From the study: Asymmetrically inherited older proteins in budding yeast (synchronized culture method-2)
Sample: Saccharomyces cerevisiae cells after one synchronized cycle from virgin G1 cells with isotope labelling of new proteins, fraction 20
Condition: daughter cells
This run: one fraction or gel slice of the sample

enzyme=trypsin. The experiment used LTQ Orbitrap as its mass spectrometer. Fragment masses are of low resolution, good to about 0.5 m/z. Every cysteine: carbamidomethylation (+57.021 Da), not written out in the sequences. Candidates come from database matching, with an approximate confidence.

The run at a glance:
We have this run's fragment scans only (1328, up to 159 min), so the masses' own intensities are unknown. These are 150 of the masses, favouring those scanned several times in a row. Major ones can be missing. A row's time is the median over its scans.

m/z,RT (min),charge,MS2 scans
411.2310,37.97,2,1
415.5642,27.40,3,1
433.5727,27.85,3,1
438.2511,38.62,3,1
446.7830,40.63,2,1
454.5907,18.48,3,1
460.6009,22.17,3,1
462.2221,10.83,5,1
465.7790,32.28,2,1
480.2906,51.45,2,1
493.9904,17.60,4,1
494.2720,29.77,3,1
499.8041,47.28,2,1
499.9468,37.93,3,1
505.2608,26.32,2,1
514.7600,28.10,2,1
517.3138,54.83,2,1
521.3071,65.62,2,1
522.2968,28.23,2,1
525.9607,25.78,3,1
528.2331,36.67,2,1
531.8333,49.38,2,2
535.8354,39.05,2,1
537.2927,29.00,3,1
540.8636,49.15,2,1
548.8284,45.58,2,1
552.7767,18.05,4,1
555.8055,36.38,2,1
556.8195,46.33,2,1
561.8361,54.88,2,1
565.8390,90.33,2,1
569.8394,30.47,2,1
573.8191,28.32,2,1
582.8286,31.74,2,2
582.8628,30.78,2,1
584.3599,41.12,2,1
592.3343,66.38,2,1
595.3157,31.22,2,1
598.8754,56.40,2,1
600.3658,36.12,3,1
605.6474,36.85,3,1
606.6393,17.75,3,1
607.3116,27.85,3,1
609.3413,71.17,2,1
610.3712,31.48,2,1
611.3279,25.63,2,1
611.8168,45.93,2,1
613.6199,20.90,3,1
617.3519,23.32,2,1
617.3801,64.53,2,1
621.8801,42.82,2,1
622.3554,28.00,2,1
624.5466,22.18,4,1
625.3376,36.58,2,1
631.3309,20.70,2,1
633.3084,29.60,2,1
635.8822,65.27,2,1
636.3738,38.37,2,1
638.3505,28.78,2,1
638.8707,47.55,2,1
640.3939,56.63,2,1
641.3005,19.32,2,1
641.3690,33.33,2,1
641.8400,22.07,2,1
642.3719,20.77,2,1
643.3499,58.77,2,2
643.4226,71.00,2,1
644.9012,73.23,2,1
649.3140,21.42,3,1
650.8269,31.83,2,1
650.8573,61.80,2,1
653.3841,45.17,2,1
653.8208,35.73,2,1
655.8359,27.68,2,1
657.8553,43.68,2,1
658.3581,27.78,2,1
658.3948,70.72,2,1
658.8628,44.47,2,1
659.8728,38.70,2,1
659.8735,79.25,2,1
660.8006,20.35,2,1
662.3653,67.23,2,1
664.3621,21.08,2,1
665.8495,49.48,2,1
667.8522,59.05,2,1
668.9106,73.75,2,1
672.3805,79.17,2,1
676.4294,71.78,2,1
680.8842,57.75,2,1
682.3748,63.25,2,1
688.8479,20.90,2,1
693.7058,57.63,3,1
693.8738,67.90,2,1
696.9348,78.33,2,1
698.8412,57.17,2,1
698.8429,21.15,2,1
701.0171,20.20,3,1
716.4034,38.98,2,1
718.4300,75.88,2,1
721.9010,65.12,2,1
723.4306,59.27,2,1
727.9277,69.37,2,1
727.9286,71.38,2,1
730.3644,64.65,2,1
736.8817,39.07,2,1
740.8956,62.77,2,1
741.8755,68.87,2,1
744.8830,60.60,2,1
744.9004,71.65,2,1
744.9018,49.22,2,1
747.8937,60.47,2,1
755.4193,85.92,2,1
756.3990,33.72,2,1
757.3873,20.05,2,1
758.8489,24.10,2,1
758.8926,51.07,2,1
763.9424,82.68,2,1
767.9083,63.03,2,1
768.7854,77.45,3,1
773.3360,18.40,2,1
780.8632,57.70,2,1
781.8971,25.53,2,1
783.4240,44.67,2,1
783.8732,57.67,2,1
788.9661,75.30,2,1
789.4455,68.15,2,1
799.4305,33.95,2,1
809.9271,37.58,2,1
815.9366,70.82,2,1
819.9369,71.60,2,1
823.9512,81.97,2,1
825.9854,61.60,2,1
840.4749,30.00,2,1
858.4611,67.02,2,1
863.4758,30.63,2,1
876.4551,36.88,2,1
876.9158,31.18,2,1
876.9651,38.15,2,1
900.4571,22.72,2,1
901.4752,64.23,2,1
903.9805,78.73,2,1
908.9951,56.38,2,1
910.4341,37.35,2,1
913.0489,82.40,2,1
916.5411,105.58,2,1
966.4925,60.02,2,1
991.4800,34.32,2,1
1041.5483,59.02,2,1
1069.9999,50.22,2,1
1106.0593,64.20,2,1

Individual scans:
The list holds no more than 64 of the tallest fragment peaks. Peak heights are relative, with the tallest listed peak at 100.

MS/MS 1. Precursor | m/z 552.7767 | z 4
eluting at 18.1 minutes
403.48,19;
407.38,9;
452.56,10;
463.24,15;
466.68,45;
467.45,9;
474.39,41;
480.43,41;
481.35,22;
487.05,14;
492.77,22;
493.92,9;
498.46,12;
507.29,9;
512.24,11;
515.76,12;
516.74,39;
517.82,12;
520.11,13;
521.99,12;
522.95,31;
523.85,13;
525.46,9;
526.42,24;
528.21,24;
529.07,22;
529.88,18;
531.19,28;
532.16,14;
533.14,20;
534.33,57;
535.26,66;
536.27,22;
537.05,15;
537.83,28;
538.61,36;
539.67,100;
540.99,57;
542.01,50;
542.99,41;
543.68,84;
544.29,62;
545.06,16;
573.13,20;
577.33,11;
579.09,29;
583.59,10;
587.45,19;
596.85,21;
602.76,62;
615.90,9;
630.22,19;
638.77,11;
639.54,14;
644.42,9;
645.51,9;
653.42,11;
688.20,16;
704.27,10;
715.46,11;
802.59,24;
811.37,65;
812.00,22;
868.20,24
Assignments: 466.68 -> b_9(2+), 474.39 -> y_4, 587.45 -> y_5, 602.76 -> b_12(2+) or b_18(3+), 653.42 -> b_13(2+), 715.46 -> y_6, 811.37 -> b_16(2+), 868.20 -> b_17(2+)
Peptide call: HHTAASNNVNTGTTSQIAQQK
Confidence in the match: confident
Alternatives: nothing close

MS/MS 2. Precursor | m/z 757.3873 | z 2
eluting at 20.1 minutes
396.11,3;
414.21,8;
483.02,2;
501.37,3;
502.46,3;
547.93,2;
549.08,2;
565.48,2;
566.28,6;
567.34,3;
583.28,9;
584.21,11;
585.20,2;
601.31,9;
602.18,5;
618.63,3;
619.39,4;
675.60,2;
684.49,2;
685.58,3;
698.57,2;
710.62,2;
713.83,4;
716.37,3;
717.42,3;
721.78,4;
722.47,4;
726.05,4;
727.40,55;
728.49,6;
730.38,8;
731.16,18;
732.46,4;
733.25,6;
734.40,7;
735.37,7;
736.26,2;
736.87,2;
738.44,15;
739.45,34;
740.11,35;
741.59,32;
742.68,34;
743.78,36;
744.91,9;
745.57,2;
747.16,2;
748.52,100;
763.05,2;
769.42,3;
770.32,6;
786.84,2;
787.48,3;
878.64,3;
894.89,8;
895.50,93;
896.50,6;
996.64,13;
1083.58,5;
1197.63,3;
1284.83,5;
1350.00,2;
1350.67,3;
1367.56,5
Assignments: 414.21 -> b_4-NH3, 501.37 -> b_5-NH3, 601.31 -> b_6-H2O, 619.39 -> b_6, 716.37 -> b_7, 727.40 -> y_6, 728.49 -> y_6 isotope, 748.52 -> prec-H2O(2+), 769.42 -> b_8-H2O, 770.32 -> b_8-NH3, 787.48 -> b_8, 895.50 -> y_8, 896.50 -> y_8 isotope, 996.64 -> y_9, 1083.58 -> y_10, 1197.63 -> y_11, 1284.83 -> y_12, 1350.67 -> b_13-NH3
Peptide call: QTSNSTPAPQNQIK
Confidence in the match: confident
Alternatives: nothing close

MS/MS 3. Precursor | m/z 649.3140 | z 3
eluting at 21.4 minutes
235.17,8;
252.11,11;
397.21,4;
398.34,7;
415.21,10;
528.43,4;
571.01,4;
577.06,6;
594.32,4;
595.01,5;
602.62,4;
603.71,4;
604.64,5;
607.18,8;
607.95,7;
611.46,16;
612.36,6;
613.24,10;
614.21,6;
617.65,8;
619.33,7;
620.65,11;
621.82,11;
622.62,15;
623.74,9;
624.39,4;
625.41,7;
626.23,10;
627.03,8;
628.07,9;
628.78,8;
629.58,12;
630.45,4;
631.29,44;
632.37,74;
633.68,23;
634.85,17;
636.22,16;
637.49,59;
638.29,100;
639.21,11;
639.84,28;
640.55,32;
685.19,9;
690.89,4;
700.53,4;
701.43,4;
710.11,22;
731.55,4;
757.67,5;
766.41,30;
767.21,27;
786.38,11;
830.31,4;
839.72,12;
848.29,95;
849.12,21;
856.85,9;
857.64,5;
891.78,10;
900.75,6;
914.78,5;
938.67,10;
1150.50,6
Assignments: 235.17 -> b_2-NH3, 252.11 -> b_2, 397.21 -> b_3-H2O, 415.21 -> b_3, 528.43 -> b_4, 611.46 -> y_16(3+) or b_5-H2O, 631.29 -> b_11(2+), 685.19 -> y_6, 700.53 -> b_6, 710.11 -> y_13(2+), 766.41 -> y_14(2+), 786.38 -> y_7, 848.29 -> y_15(2+), 856.85 -> b_15(2+), 900.75 -> b_16(2+)
Peptide call: NHYITASNMQTSHQVSK
Confidence in the match: confident
Alternatives: nothing close

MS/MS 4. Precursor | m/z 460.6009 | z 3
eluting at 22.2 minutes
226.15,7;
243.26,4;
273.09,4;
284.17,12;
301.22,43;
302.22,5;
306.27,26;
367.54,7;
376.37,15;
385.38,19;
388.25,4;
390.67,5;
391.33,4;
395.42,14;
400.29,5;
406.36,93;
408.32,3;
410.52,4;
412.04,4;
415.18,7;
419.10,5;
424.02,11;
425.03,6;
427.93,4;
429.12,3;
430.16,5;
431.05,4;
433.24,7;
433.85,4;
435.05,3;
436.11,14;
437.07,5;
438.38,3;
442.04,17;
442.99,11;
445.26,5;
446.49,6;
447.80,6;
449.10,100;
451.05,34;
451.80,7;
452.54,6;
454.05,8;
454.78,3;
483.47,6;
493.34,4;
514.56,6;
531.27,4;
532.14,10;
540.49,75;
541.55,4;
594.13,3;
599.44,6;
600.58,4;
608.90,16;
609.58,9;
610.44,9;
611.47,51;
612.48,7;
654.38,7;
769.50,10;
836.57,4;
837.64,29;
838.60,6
Assignments: 301.22 -> b_2, 395.42 -> y_3, 406.36 -> y_10(3+), 415.18 -> b_3, 483.47 -> y_8(2+), 540.49 -> y_9(2+), 608.90 -> y_10(2+)
Peptide call: YHNK(+6)PEPLTLR(+6)
Confidence in the match: confident
Alternatives: nothing close

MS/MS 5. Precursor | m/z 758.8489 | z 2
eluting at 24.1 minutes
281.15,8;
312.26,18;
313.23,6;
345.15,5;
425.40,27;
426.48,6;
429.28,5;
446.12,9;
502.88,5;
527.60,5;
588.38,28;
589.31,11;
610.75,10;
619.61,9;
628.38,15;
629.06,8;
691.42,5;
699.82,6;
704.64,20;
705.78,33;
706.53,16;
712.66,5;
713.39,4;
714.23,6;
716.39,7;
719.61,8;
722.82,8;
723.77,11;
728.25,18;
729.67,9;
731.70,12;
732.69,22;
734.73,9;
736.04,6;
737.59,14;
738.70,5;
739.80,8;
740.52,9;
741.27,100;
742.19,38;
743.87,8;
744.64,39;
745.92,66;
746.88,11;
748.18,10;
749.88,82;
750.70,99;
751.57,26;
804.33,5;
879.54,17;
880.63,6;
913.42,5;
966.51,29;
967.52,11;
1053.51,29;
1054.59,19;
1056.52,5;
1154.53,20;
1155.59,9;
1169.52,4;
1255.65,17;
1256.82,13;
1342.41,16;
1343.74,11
Assignments: 312.26 -> y_2, 345.15 -> b_3-H2O, 425.40 -> y_3, 426.48 -> y_3 isotope, 446.12 -> b_4-H2O, 527.60 -> y_8(2+), 588.38 -> y_4, 589.31 -> y_4 isotope, 628.38 -> y_10(2+), 749.88 -> prec-H2O(2+), 750.70 -> prec-NH3(2+), 879.54 -> y_6, 880.63 -> y_6 isotope, 966.51 -> y_7, 967.52 -> y_7 isotope, 1053.51 -> y_8, 1054.59 -> y_8 isotope, 1154.53 -> y_9, 1155.59 -> y_9 isotope, 1255.65 -> y_10, 1256.82 -> y_10 isotope
Peptide call: CTTTSSQYYIHR
Confidence in the match: confident
Alternatives: nothing close

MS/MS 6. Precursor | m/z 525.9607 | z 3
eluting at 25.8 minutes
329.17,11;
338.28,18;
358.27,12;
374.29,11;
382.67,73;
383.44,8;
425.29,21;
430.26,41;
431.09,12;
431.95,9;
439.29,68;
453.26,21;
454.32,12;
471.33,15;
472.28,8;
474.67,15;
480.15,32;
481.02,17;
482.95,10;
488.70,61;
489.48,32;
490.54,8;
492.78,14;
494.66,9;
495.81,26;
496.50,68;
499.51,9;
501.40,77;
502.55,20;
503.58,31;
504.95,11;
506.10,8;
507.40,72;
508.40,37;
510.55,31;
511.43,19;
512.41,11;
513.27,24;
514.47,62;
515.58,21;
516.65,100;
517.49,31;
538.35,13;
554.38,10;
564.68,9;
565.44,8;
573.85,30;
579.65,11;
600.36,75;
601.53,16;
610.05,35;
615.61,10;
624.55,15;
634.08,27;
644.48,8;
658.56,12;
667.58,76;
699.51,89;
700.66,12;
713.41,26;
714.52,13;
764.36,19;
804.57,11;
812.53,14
Assignments: 329.17 -> y_3, 358.27 -> b_3, 382.67 -> b_7(2+), 430.26 -> y_4, 431.09 -> y_4 isotope, 439.29 -> b_8(2+), 488.70 -> b_9(2+), 501.40 -> y_5, 502.55 -> y_5 isotope, 513.27 -> b_5-NH3, 538.35 -> b_10(2+), 573.85 -> b_11(2+), 600.36 -> y_6, 601.53 -> y_6 isotope, 610.05 -> y_12(2+), 624.55 -> b_12(2+), 667.58 -> y_13(2+), 699.51 -> y_7, 700.66 -> y_7 isotope, 764.36 -> b_7, 812.53 -> y_8
Peptide call: NKDTAPHIVVATPGR
Confidence in the match: confident
Alternatives: nothing close

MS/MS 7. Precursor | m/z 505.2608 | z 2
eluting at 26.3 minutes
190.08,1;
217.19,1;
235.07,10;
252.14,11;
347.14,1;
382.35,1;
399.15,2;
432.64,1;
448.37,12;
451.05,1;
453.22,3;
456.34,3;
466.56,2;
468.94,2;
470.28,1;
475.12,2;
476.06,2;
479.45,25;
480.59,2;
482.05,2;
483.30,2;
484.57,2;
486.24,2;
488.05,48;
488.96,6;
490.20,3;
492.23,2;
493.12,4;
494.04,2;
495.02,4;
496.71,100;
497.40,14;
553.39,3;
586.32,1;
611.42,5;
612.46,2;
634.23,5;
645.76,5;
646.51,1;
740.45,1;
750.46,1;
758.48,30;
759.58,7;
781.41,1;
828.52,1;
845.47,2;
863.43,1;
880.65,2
Assignments: 235.07 -> b_2-NH3, 252.14 -> b_2, 399.15 -> b_3, 448.37 -> y_7(2+), 492.23 -> y_4-H2O, 496.71 -> prec-H2O(2+), 611.42 -> y_5, 612.46 -> y_5 isotope, 758.48 -> y_6, 759.58 -> y_6 isotope, 845.47 -> b_7-H2O
Peptide call: NHFTYSIK
Confidence in the match: confident
Alternatives: nothing close

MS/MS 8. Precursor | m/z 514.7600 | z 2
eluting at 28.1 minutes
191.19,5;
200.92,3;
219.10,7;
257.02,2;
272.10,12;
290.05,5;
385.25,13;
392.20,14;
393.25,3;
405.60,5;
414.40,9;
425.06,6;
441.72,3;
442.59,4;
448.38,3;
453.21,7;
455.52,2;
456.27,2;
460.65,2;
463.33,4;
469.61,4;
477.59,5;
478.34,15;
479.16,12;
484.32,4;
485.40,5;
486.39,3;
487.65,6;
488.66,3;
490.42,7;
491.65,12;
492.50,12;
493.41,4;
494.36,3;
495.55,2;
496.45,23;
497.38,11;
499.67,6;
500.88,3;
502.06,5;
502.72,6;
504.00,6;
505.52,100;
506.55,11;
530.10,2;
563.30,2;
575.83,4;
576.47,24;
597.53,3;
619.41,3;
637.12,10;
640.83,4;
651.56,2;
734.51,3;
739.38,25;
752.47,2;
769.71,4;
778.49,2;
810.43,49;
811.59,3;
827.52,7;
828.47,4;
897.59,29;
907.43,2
Assignments: 191.19 -> a_2, 219.10 -> b_2, 272.10 -> b_3-H2O, 290.05 -> b_3, 392.20 -> y_4, 393.25 -> y_4 isotope, 453.21 -> b_4, 576.47 -> y_6, 739.38 -> y_7, 810.43 -> y_8, 811.59 -> y_8 isotope, 897.59 -> y_9
Peptide call: MSAYAISASK
Confidence in the match: confident
Alternatives: nothing close

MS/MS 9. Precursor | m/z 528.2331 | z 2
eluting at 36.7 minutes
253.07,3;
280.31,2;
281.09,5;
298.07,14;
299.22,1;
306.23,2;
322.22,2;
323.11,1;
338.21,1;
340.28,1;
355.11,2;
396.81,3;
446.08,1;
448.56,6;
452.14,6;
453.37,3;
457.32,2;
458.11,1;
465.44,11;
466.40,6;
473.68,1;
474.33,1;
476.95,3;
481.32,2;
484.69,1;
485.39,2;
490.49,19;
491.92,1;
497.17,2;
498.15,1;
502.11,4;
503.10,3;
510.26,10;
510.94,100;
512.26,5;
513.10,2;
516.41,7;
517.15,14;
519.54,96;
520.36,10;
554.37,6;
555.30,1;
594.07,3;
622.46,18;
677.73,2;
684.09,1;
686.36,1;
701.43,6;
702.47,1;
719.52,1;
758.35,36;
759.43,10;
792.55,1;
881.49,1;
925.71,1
Assignments: 281.09 -> b_2-NH3, 298.07 -> b_2, 502.11 -> b_4, 519.54 -> prec-H2O(2+), 554.37 -> y_4, 555.30 -> y_4 isotope, 701.43 -> y_5, 702.47 -> y_5 isotope, 758.35 -> y_6, 759.43 -> y_6 isotope
Peptide call: CHGFTFMR
Confidence in the match: confident
Alternatives: nothing close

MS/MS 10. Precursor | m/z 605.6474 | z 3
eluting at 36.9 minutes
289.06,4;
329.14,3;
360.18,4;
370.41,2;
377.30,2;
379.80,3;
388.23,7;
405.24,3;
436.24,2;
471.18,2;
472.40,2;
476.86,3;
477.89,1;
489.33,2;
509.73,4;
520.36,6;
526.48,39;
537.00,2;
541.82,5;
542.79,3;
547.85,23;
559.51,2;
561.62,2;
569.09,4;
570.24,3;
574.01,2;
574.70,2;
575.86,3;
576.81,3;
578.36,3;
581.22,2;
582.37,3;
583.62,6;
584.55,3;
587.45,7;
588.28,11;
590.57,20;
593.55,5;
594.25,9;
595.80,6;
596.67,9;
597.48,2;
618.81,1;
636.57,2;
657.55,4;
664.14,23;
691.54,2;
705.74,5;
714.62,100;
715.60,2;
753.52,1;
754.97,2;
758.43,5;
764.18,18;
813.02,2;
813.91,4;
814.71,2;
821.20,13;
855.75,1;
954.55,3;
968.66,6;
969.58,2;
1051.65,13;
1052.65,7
Assignments: 379.80 -> y_6(2+), 405.24 -> y_3, 489.33 -> b_5, 520.36 -> y_4, 526.48 -> y_9(2+), 547.85 -> y_14(3+) or b_15(3+), 590.57 -> y_10(2+), 664.14 -> y_11(2+), 714.62 -> y_12(2+), 758.43 -> y_6, 764.18 -> y_13(2+), 821.20 -> y_14(2+) or b_15(2+), 954.55 -> y_8, 1051.65 -> y_9, 1052.65 -> y_9 isotope
Peptide call: SSNVTFKPPVTHDMVR
Confidence in the match: confident
Alternatives: nothing close

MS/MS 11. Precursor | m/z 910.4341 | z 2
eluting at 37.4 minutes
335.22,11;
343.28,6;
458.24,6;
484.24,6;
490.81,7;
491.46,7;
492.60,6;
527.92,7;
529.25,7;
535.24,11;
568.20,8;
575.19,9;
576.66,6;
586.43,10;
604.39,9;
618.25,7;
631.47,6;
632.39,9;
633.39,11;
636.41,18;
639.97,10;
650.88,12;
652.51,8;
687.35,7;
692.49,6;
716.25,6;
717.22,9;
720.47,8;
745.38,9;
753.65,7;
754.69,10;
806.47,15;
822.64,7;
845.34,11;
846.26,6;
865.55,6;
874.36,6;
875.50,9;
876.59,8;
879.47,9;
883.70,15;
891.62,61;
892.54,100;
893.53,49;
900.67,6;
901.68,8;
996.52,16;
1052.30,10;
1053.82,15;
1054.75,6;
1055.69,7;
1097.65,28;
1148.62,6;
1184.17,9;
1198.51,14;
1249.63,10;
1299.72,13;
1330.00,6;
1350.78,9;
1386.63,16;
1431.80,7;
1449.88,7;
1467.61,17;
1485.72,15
Assignments: 335.22 -> y_3, 535.24 -> y_5, 604.39 -> b_7-H2O, 636.41 -> y_6, 720.47 -> y_14-H2O(2+), 806.47 -> b_9-H2O, 822.64 -> y_7, 892.54 -> y_8-NH3, 893.53 -> y_8-NH3 isotope, 901.68 -> prec-H2O(2+), 996.52 -> y_9, 1097.65 -> y_10, 1198.51 -> y_11, 1299.72 -> y_12, 1386.63 -> b_14 or y_13, 1467.61 -> b_15-H2O, 1485.72 -> b_15
Peptide call: STSSASTTTSSWTTVTSK
Confidence in the match: confident
Alternatives: nothing close

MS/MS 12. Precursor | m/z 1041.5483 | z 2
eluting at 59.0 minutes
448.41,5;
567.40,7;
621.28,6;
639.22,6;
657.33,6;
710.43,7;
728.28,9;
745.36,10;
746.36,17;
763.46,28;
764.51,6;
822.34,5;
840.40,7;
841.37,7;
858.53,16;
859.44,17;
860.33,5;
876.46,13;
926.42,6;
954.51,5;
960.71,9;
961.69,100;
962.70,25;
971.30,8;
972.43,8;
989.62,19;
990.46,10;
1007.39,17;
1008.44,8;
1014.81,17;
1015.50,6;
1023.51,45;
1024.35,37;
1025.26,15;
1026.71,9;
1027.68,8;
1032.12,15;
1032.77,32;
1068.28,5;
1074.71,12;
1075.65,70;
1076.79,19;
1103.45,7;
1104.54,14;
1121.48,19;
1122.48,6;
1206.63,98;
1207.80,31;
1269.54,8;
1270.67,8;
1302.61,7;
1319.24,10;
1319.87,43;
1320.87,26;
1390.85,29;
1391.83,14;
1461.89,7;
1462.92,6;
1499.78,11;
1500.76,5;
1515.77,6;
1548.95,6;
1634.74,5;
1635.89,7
Assignments: 567.40 -> y_5, 621.28 -> b_7, 745.36 -> b_9-H2O, 746.36 -> b_9-NH3, 763.46 -> y_7 or b_9, 858.53 -> b_10-H2O, 859.44 -> b_10-NH3, 860.33 -> b_10-NH3 isotope, 876.46 -> b_10, 961.69 -> y_9, 962.70 -> y_9 isotope, 989.62 -> b_11-H2O, 1007.39 -> b_11, 1008.44 -> b_11 isotope, 1032.77 -> prec-H2O(2+), 1075.65 -> y_10, 1076.79 -> y_10 isotope, 1103.45 -> b_12-H2O, 1104.54 -> b_12-NH3, 1121.48 -> b_12, 1122.48 -> b_12 isotope, 1206.63 -> y_11, 1207.80 -> y_11 isotope, 1302.61 -> b_14-NH3, 1319.87 -> y_12, 1320.87 -> y_12 isotope, 1390.85 -> y_13, 1391.83 -> y_13 isotope, 1461.89 -> y_14, 1462.92 -> y_14 isotope, 1515.77 -> b_16, 1548.95 -> y_15, 1635.89 -> y_16
Peptide call: QGSSSSSAAIMNPTPVLTVTK(+6)
Confidence in the match: confident
Alternatives: nothing close

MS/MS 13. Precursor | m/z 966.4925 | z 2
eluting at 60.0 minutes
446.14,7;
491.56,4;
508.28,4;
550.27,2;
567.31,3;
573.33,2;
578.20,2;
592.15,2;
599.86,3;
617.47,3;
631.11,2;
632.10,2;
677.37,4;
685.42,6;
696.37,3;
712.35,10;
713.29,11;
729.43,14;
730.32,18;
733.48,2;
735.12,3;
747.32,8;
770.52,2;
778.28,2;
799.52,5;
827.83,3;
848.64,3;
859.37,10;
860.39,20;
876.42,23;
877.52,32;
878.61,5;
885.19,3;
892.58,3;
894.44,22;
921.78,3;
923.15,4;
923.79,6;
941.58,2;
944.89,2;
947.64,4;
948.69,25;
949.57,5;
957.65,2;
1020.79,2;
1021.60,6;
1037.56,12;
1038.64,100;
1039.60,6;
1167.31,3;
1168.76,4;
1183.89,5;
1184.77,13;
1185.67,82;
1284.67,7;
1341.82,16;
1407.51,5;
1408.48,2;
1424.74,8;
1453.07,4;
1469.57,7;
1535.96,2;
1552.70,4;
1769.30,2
Assignments: 446.14 -> b_4-NH3, 508.28 -> y_4, 573.33 -> b_5-H2O, 729.43 -> b_7-H2O, 730.32 -> b_7-NH3, 747.32 -> b_7, 770.52 -> y_6, 799.52 -> y_14(2+), 876.42 -> b_8-H2O, 877.52 -> b_8-NH3, 878.61 -> b_8-NH3 isotope, 885.19 -> y_16(2+), 894.44 -> b_8, 941.58 -> y_8, 957.65 -> prec-H2O(2+), 1021.60 -> y_9-NH3, 1038.64 -> y_9, 1039.60 -> y_9 isotope, 1168.76 -> y_10-NH3, 1185.67 -> y_10, 1284.67 -> y_11, 1341.82 -> y_12, 1407.51 -> b_13-NH3, 1408.48 -> b_13-NH3 isotope, 1424.74 -> b_13, 1552.70 -> b_14
Peptide call: YNGQQGVFPGNYVQLNK(+6)
Confidence in the match: confident
Alternatives: nothing close

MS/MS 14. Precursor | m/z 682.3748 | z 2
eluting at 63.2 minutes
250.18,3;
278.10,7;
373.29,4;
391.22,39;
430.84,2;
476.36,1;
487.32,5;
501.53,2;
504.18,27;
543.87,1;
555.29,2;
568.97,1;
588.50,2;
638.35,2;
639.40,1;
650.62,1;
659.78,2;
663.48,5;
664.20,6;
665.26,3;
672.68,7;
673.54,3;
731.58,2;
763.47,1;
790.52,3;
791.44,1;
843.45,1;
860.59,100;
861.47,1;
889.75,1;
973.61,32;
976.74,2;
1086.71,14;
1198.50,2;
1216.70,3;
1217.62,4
Assignments: 250.18 -> a_2, 278.10 -> b_2, 373.29 -> b_3-H2O, 391.22 -> b_3, 504.18 -> b_4, 731.58 -> b_6-NH3, 860.59 -> y_7, 861.47 -> y_7 isotope, 973.61 -> y_8, 976.74 -> b_8, 1086.71 -> y_9, 1217.62 -> b_10
Peptide call: NYIIPFNNQIK
Confidence in the match: confident
Alternatives: nothing close

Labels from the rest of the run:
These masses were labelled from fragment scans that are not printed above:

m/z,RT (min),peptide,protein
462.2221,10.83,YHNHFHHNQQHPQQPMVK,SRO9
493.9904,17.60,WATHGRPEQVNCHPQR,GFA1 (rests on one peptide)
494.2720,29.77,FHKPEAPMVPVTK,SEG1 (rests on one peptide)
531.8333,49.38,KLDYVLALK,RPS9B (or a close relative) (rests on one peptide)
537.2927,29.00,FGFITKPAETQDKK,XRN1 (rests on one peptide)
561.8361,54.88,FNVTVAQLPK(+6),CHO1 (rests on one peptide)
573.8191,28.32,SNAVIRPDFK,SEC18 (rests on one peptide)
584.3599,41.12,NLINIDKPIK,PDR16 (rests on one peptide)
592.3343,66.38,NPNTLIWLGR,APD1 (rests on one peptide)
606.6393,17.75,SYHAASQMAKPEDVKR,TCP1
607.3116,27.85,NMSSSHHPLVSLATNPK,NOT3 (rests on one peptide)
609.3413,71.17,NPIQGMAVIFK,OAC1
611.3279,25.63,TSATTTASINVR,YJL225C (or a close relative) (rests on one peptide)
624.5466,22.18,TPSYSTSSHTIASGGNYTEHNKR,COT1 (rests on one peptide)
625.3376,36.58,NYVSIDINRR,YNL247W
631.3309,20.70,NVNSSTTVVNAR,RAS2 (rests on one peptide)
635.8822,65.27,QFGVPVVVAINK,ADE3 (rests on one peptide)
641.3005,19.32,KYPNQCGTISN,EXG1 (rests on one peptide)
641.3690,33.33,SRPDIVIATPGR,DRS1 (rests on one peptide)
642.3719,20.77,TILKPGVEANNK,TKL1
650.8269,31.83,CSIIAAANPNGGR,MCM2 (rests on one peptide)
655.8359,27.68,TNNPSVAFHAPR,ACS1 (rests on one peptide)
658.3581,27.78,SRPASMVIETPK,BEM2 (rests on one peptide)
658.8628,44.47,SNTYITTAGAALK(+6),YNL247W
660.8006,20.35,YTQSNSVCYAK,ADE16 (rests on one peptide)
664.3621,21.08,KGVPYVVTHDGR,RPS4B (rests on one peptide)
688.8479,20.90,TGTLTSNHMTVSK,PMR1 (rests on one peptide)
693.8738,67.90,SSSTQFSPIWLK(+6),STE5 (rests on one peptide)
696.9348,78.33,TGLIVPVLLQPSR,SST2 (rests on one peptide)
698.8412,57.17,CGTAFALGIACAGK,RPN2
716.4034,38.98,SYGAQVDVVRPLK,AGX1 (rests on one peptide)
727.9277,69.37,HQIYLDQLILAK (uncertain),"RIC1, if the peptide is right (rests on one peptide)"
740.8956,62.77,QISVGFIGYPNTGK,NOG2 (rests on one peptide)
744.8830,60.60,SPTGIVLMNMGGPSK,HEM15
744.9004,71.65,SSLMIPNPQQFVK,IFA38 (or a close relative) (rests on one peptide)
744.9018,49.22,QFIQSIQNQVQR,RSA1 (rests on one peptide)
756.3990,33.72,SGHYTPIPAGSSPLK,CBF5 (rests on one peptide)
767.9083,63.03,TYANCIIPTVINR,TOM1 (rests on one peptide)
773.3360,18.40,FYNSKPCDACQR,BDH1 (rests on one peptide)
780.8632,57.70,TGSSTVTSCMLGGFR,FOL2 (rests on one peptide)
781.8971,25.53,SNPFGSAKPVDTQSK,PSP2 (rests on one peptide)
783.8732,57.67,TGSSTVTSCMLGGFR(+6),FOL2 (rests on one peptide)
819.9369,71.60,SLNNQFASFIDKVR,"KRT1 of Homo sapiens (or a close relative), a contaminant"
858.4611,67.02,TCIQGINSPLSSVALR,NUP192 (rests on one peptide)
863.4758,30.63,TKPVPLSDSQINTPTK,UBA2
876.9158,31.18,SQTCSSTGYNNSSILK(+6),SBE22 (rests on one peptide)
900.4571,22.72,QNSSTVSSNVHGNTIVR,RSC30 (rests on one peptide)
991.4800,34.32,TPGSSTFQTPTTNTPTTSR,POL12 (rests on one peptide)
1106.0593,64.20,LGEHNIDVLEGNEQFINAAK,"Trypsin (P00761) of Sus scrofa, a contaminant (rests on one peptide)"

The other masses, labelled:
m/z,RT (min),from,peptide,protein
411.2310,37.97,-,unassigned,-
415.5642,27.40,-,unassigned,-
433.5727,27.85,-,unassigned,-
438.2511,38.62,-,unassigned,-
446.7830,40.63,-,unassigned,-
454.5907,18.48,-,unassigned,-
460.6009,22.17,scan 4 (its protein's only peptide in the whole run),YHNK(+6)PEPLTLR(+6),CCA1 (rests on one peptide)
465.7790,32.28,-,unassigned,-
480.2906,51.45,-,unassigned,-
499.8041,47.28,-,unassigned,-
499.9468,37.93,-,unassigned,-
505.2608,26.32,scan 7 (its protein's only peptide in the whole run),NHFTYSIK,ALD5 (rests on one peptide)
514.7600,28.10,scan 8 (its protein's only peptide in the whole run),MSAYAISASK,ADE2 (rests on one peptide)
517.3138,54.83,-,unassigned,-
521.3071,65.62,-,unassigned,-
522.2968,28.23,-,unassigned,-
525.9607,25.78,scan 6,NKDTAPHIVVATPGR,SUB2
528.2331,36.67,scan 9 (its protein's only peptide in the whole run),CHGFTFMR,PDA1 (rests on one peptide)
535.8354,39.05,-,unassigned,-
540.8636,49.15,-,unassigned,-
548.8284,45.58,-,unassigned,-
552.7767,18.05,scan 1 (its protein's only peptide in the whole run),HHTAASNNVNTGTTSQIAQQK,NGG1 (rests on one peptide)
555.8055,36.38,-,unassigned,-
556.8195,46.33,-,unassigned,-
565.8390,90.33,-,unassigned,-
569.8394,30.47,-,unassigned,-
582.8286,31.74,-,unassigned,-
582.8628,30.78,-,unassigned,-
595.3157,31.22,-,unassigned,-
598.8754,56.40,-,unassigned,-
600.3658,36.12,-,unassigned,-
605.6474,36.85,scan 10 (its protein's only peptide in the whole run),SSNVTFKPPVTHDMVR,CHO2 (rests on one peptide)
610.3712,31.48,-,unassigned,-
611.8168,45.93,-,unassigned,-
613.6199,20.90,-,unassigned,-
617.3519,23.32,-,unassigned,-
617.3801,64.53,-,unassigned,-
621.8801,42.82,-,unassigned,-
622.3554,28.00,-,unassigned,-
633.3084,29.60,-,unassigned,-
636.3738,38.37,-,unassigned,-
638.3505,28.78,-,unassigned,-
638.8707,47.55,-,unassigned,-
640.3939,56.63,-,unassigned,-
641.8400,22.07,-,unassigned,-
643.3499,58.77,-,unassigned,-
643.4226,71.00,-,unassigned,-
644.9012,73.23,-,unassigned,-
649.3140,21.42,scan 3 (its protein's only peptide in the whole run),NHYITASNMQTSHQVSK,FRK1 (rests on one peptide)
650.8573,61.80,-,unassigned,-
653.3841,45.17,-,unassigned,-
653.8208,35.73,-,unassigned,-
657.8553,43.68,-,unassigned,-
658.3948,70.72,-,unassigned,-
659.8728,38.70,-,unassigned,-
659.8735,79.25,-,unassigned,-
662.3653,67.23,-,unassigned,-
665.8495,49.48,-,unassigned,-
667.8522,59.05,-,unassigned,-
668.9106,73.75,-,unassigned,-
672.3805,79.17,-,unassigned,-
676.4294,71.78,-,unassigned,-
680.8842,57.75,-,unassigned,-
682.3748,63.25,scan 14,NYIIPFNNQIK,NAN1
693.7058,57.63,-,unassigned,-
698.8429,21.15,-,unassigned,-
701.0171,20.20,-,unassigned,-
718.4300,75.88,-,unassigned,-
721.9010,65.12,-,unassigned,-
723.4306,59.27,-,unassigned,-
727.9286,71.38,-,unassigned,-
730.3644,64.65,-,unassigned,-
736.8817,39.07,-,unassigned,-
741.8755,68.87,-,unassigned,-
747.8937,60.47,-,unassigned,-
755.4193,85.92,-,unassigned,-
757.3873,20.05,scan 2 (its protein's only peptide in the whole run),QTSNSTPAPQNQIK,SCS2 (rests on one peptide)
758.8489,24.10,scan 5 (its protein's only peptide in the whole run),CTTTSSQYYIHR,MID1 (rests on one peptide)
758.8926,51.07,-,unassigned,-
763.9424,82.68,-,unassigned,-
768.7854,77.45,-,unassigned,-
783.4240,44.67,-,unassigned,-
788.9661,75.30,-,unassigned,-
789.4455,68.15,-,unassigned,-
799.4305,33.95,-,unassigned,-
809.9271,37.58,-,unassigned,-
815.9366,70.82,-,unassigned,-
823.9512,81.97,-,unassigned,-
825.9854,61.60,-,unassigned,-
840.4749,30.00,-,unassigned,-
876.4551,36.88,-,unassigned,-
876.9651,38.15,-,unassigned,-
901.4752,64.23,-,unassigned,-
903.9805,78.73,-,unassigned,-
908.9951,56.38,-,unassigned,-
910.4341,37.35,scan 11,STSSASTTTSSWTTVTSK,SMY2
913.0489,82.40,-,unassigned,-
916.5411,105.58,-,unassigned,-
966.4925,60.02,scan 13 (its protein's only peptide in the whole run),YNGQQGVFPGNYVQLNK(+6),RVS167 (rests on one peptide)
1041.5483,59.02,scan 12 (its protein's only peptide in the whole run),QGSSSSSAAIMNPTPVLTVTK(+6),RTS1 (rests on one peptide)
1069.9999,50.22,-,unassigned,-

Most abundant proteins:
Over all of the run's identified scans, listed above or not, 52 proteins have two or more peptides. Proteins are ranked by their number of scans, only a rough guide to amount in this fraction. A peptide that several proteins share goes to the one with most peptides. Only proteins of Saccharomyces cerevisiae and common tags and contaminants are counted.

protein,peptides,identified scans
"Pyruvate decarboxylase isozyme 1 (PDC1, P06169)",5,60
"Large ribosomal subunit protein eL8B (RPL8B, P29453) (or a close relative)",3,35
"Pyruvate kinase 1 (CDC19, P00549)",2,30
"Fructose-bisphosphate aldolase (FBA1, P14540)",2,10
"Triosephosphate isomerase (TPI1, P00942)",2,8
"Polyadenylate-binding protein, cytoplasmic and nuclear (PAB1, P04147)",3,7
"Cysteine--tRNA ligase (YNL247W, P53852)",4,6
"Fatty acid synthase subunit beta (FAS1, P07149)",4,6
"Elongation factor 3A (YEF3, P16521)",2,6
"Keratin, type II cytoskeletal 1 (KRT1, P04264, Homo sapiens), a common contaminant",4,5
"Large ribosomal subunit protein eL21A (RPL21A, Q02753)",3,5
"Protein SCP160 (SCP160, P06105)",4,4
"Large ribosomal subunit protein uL4A (RPL4A, P10664)",3,4
"Non-selective voltage-gated ion channel 1 (POR1, P04840)",2,4
"Bifunctional purine biosynthesis protein ADE17 (ADE17, P38009)",3,3
"Nucleoporin NUP2 (NUP2, P32499)",3,3
"Small ribosomal subunit protein uS7 (RPS5, P26783)",3,3
"Magnesium-activated aldehyde dehydrogenase, cytosolic (ALD6, P54115)",3,3
"ATP-dependent RNA helicase SUB2 (SUB2, Q07478)",2,3
"Small ribosomal subunit protein uS11A (RPS14A, P06367) (or a close relative)",2,3
"Transcriptional modulator WTM1 (WTM1, Q12363)",2,3
"Phosphoglycerate mutase 1 (GPM1, P00950)",2,3
"Large ribosomal subunit protein uL11A (RPL12A, P0CX53)",2,3
"GTP-binding nuclear protein GSP1/CNR1 (GSP1, P32835) (or a close relative)",2,3
"RNA-binding protein SRO9 (SRO9, P25567)",2,3
"Heme A synthase COX15 (COX15, P40086)",2,2
"Eukaryotic translation initiation factor 3 subunit A (RPG1, P38249)",2,2
"Protein SMY2 (SMY2, P32909)",2,2
"T-complex protein 1 subunit alpha (TCP1, P12612)",2,2
"Threonine synthase (THR4, P16120)",2,2
"Ferrochelatase, mitochondrial (HEM15, P16622)",2,2
"Protein transport protein SEC31 (SEC31, P38968)",2,2
"NET1-associated nuclear protein 1 (NAN1, Q02931)",2,2
"Nucleoporin NSP1 (NSP1, P14907)",2,2
"Large ribosomal subunit protein uL24B (RPL26B, P53221)",2,2
"Protein transport protein SEC23 (SEC23, P15303)",2,2
"Eukaryotic translation initiation factor 3 subunit B (PRT1, P06103)",2,2
"Mitochondrial oxaloacetate transport protein (OAC1, P32332)",2,2
"Protein transport protein SEC24 (SEC24, P40482)",2,2
"Transketolase 1 (TKL1, P23254)",2,2
"Reticulon-like protein 2 (RTN2, Q12443)",2,2
"Ubiquitin-activating enzyme E1-like (UBA2, P52488)",2,2
"26S proteasome regulatory subunit RPN2 (RPN2, P32565)",2,2
"Isoleucine--tRNA ligase, cytoplasmic (ILS1, P09436)",2,2
"ADP,ATP carrier protein 2 (PET9, P18239)",2,2
"Peroxisomal membrane protein PMP27 (PEX11, Q12462)",2,2
"Cell division control protein 48 (CDC48, P25694)",2,2
"Protein MLP1 (MLP1, Q02455)",2,2
"Phosphoglycerate kinase (PGK1, P00560)",2,2
"Phosphoribosylformylglycinamidine synthase (ADE6, P38972)",2,2
"SED5-binding protein 3 (SFB3, P38810)",2,2
"Phenylalanine--tRNA ligase beta subunit (FRS1, P15624)",2,2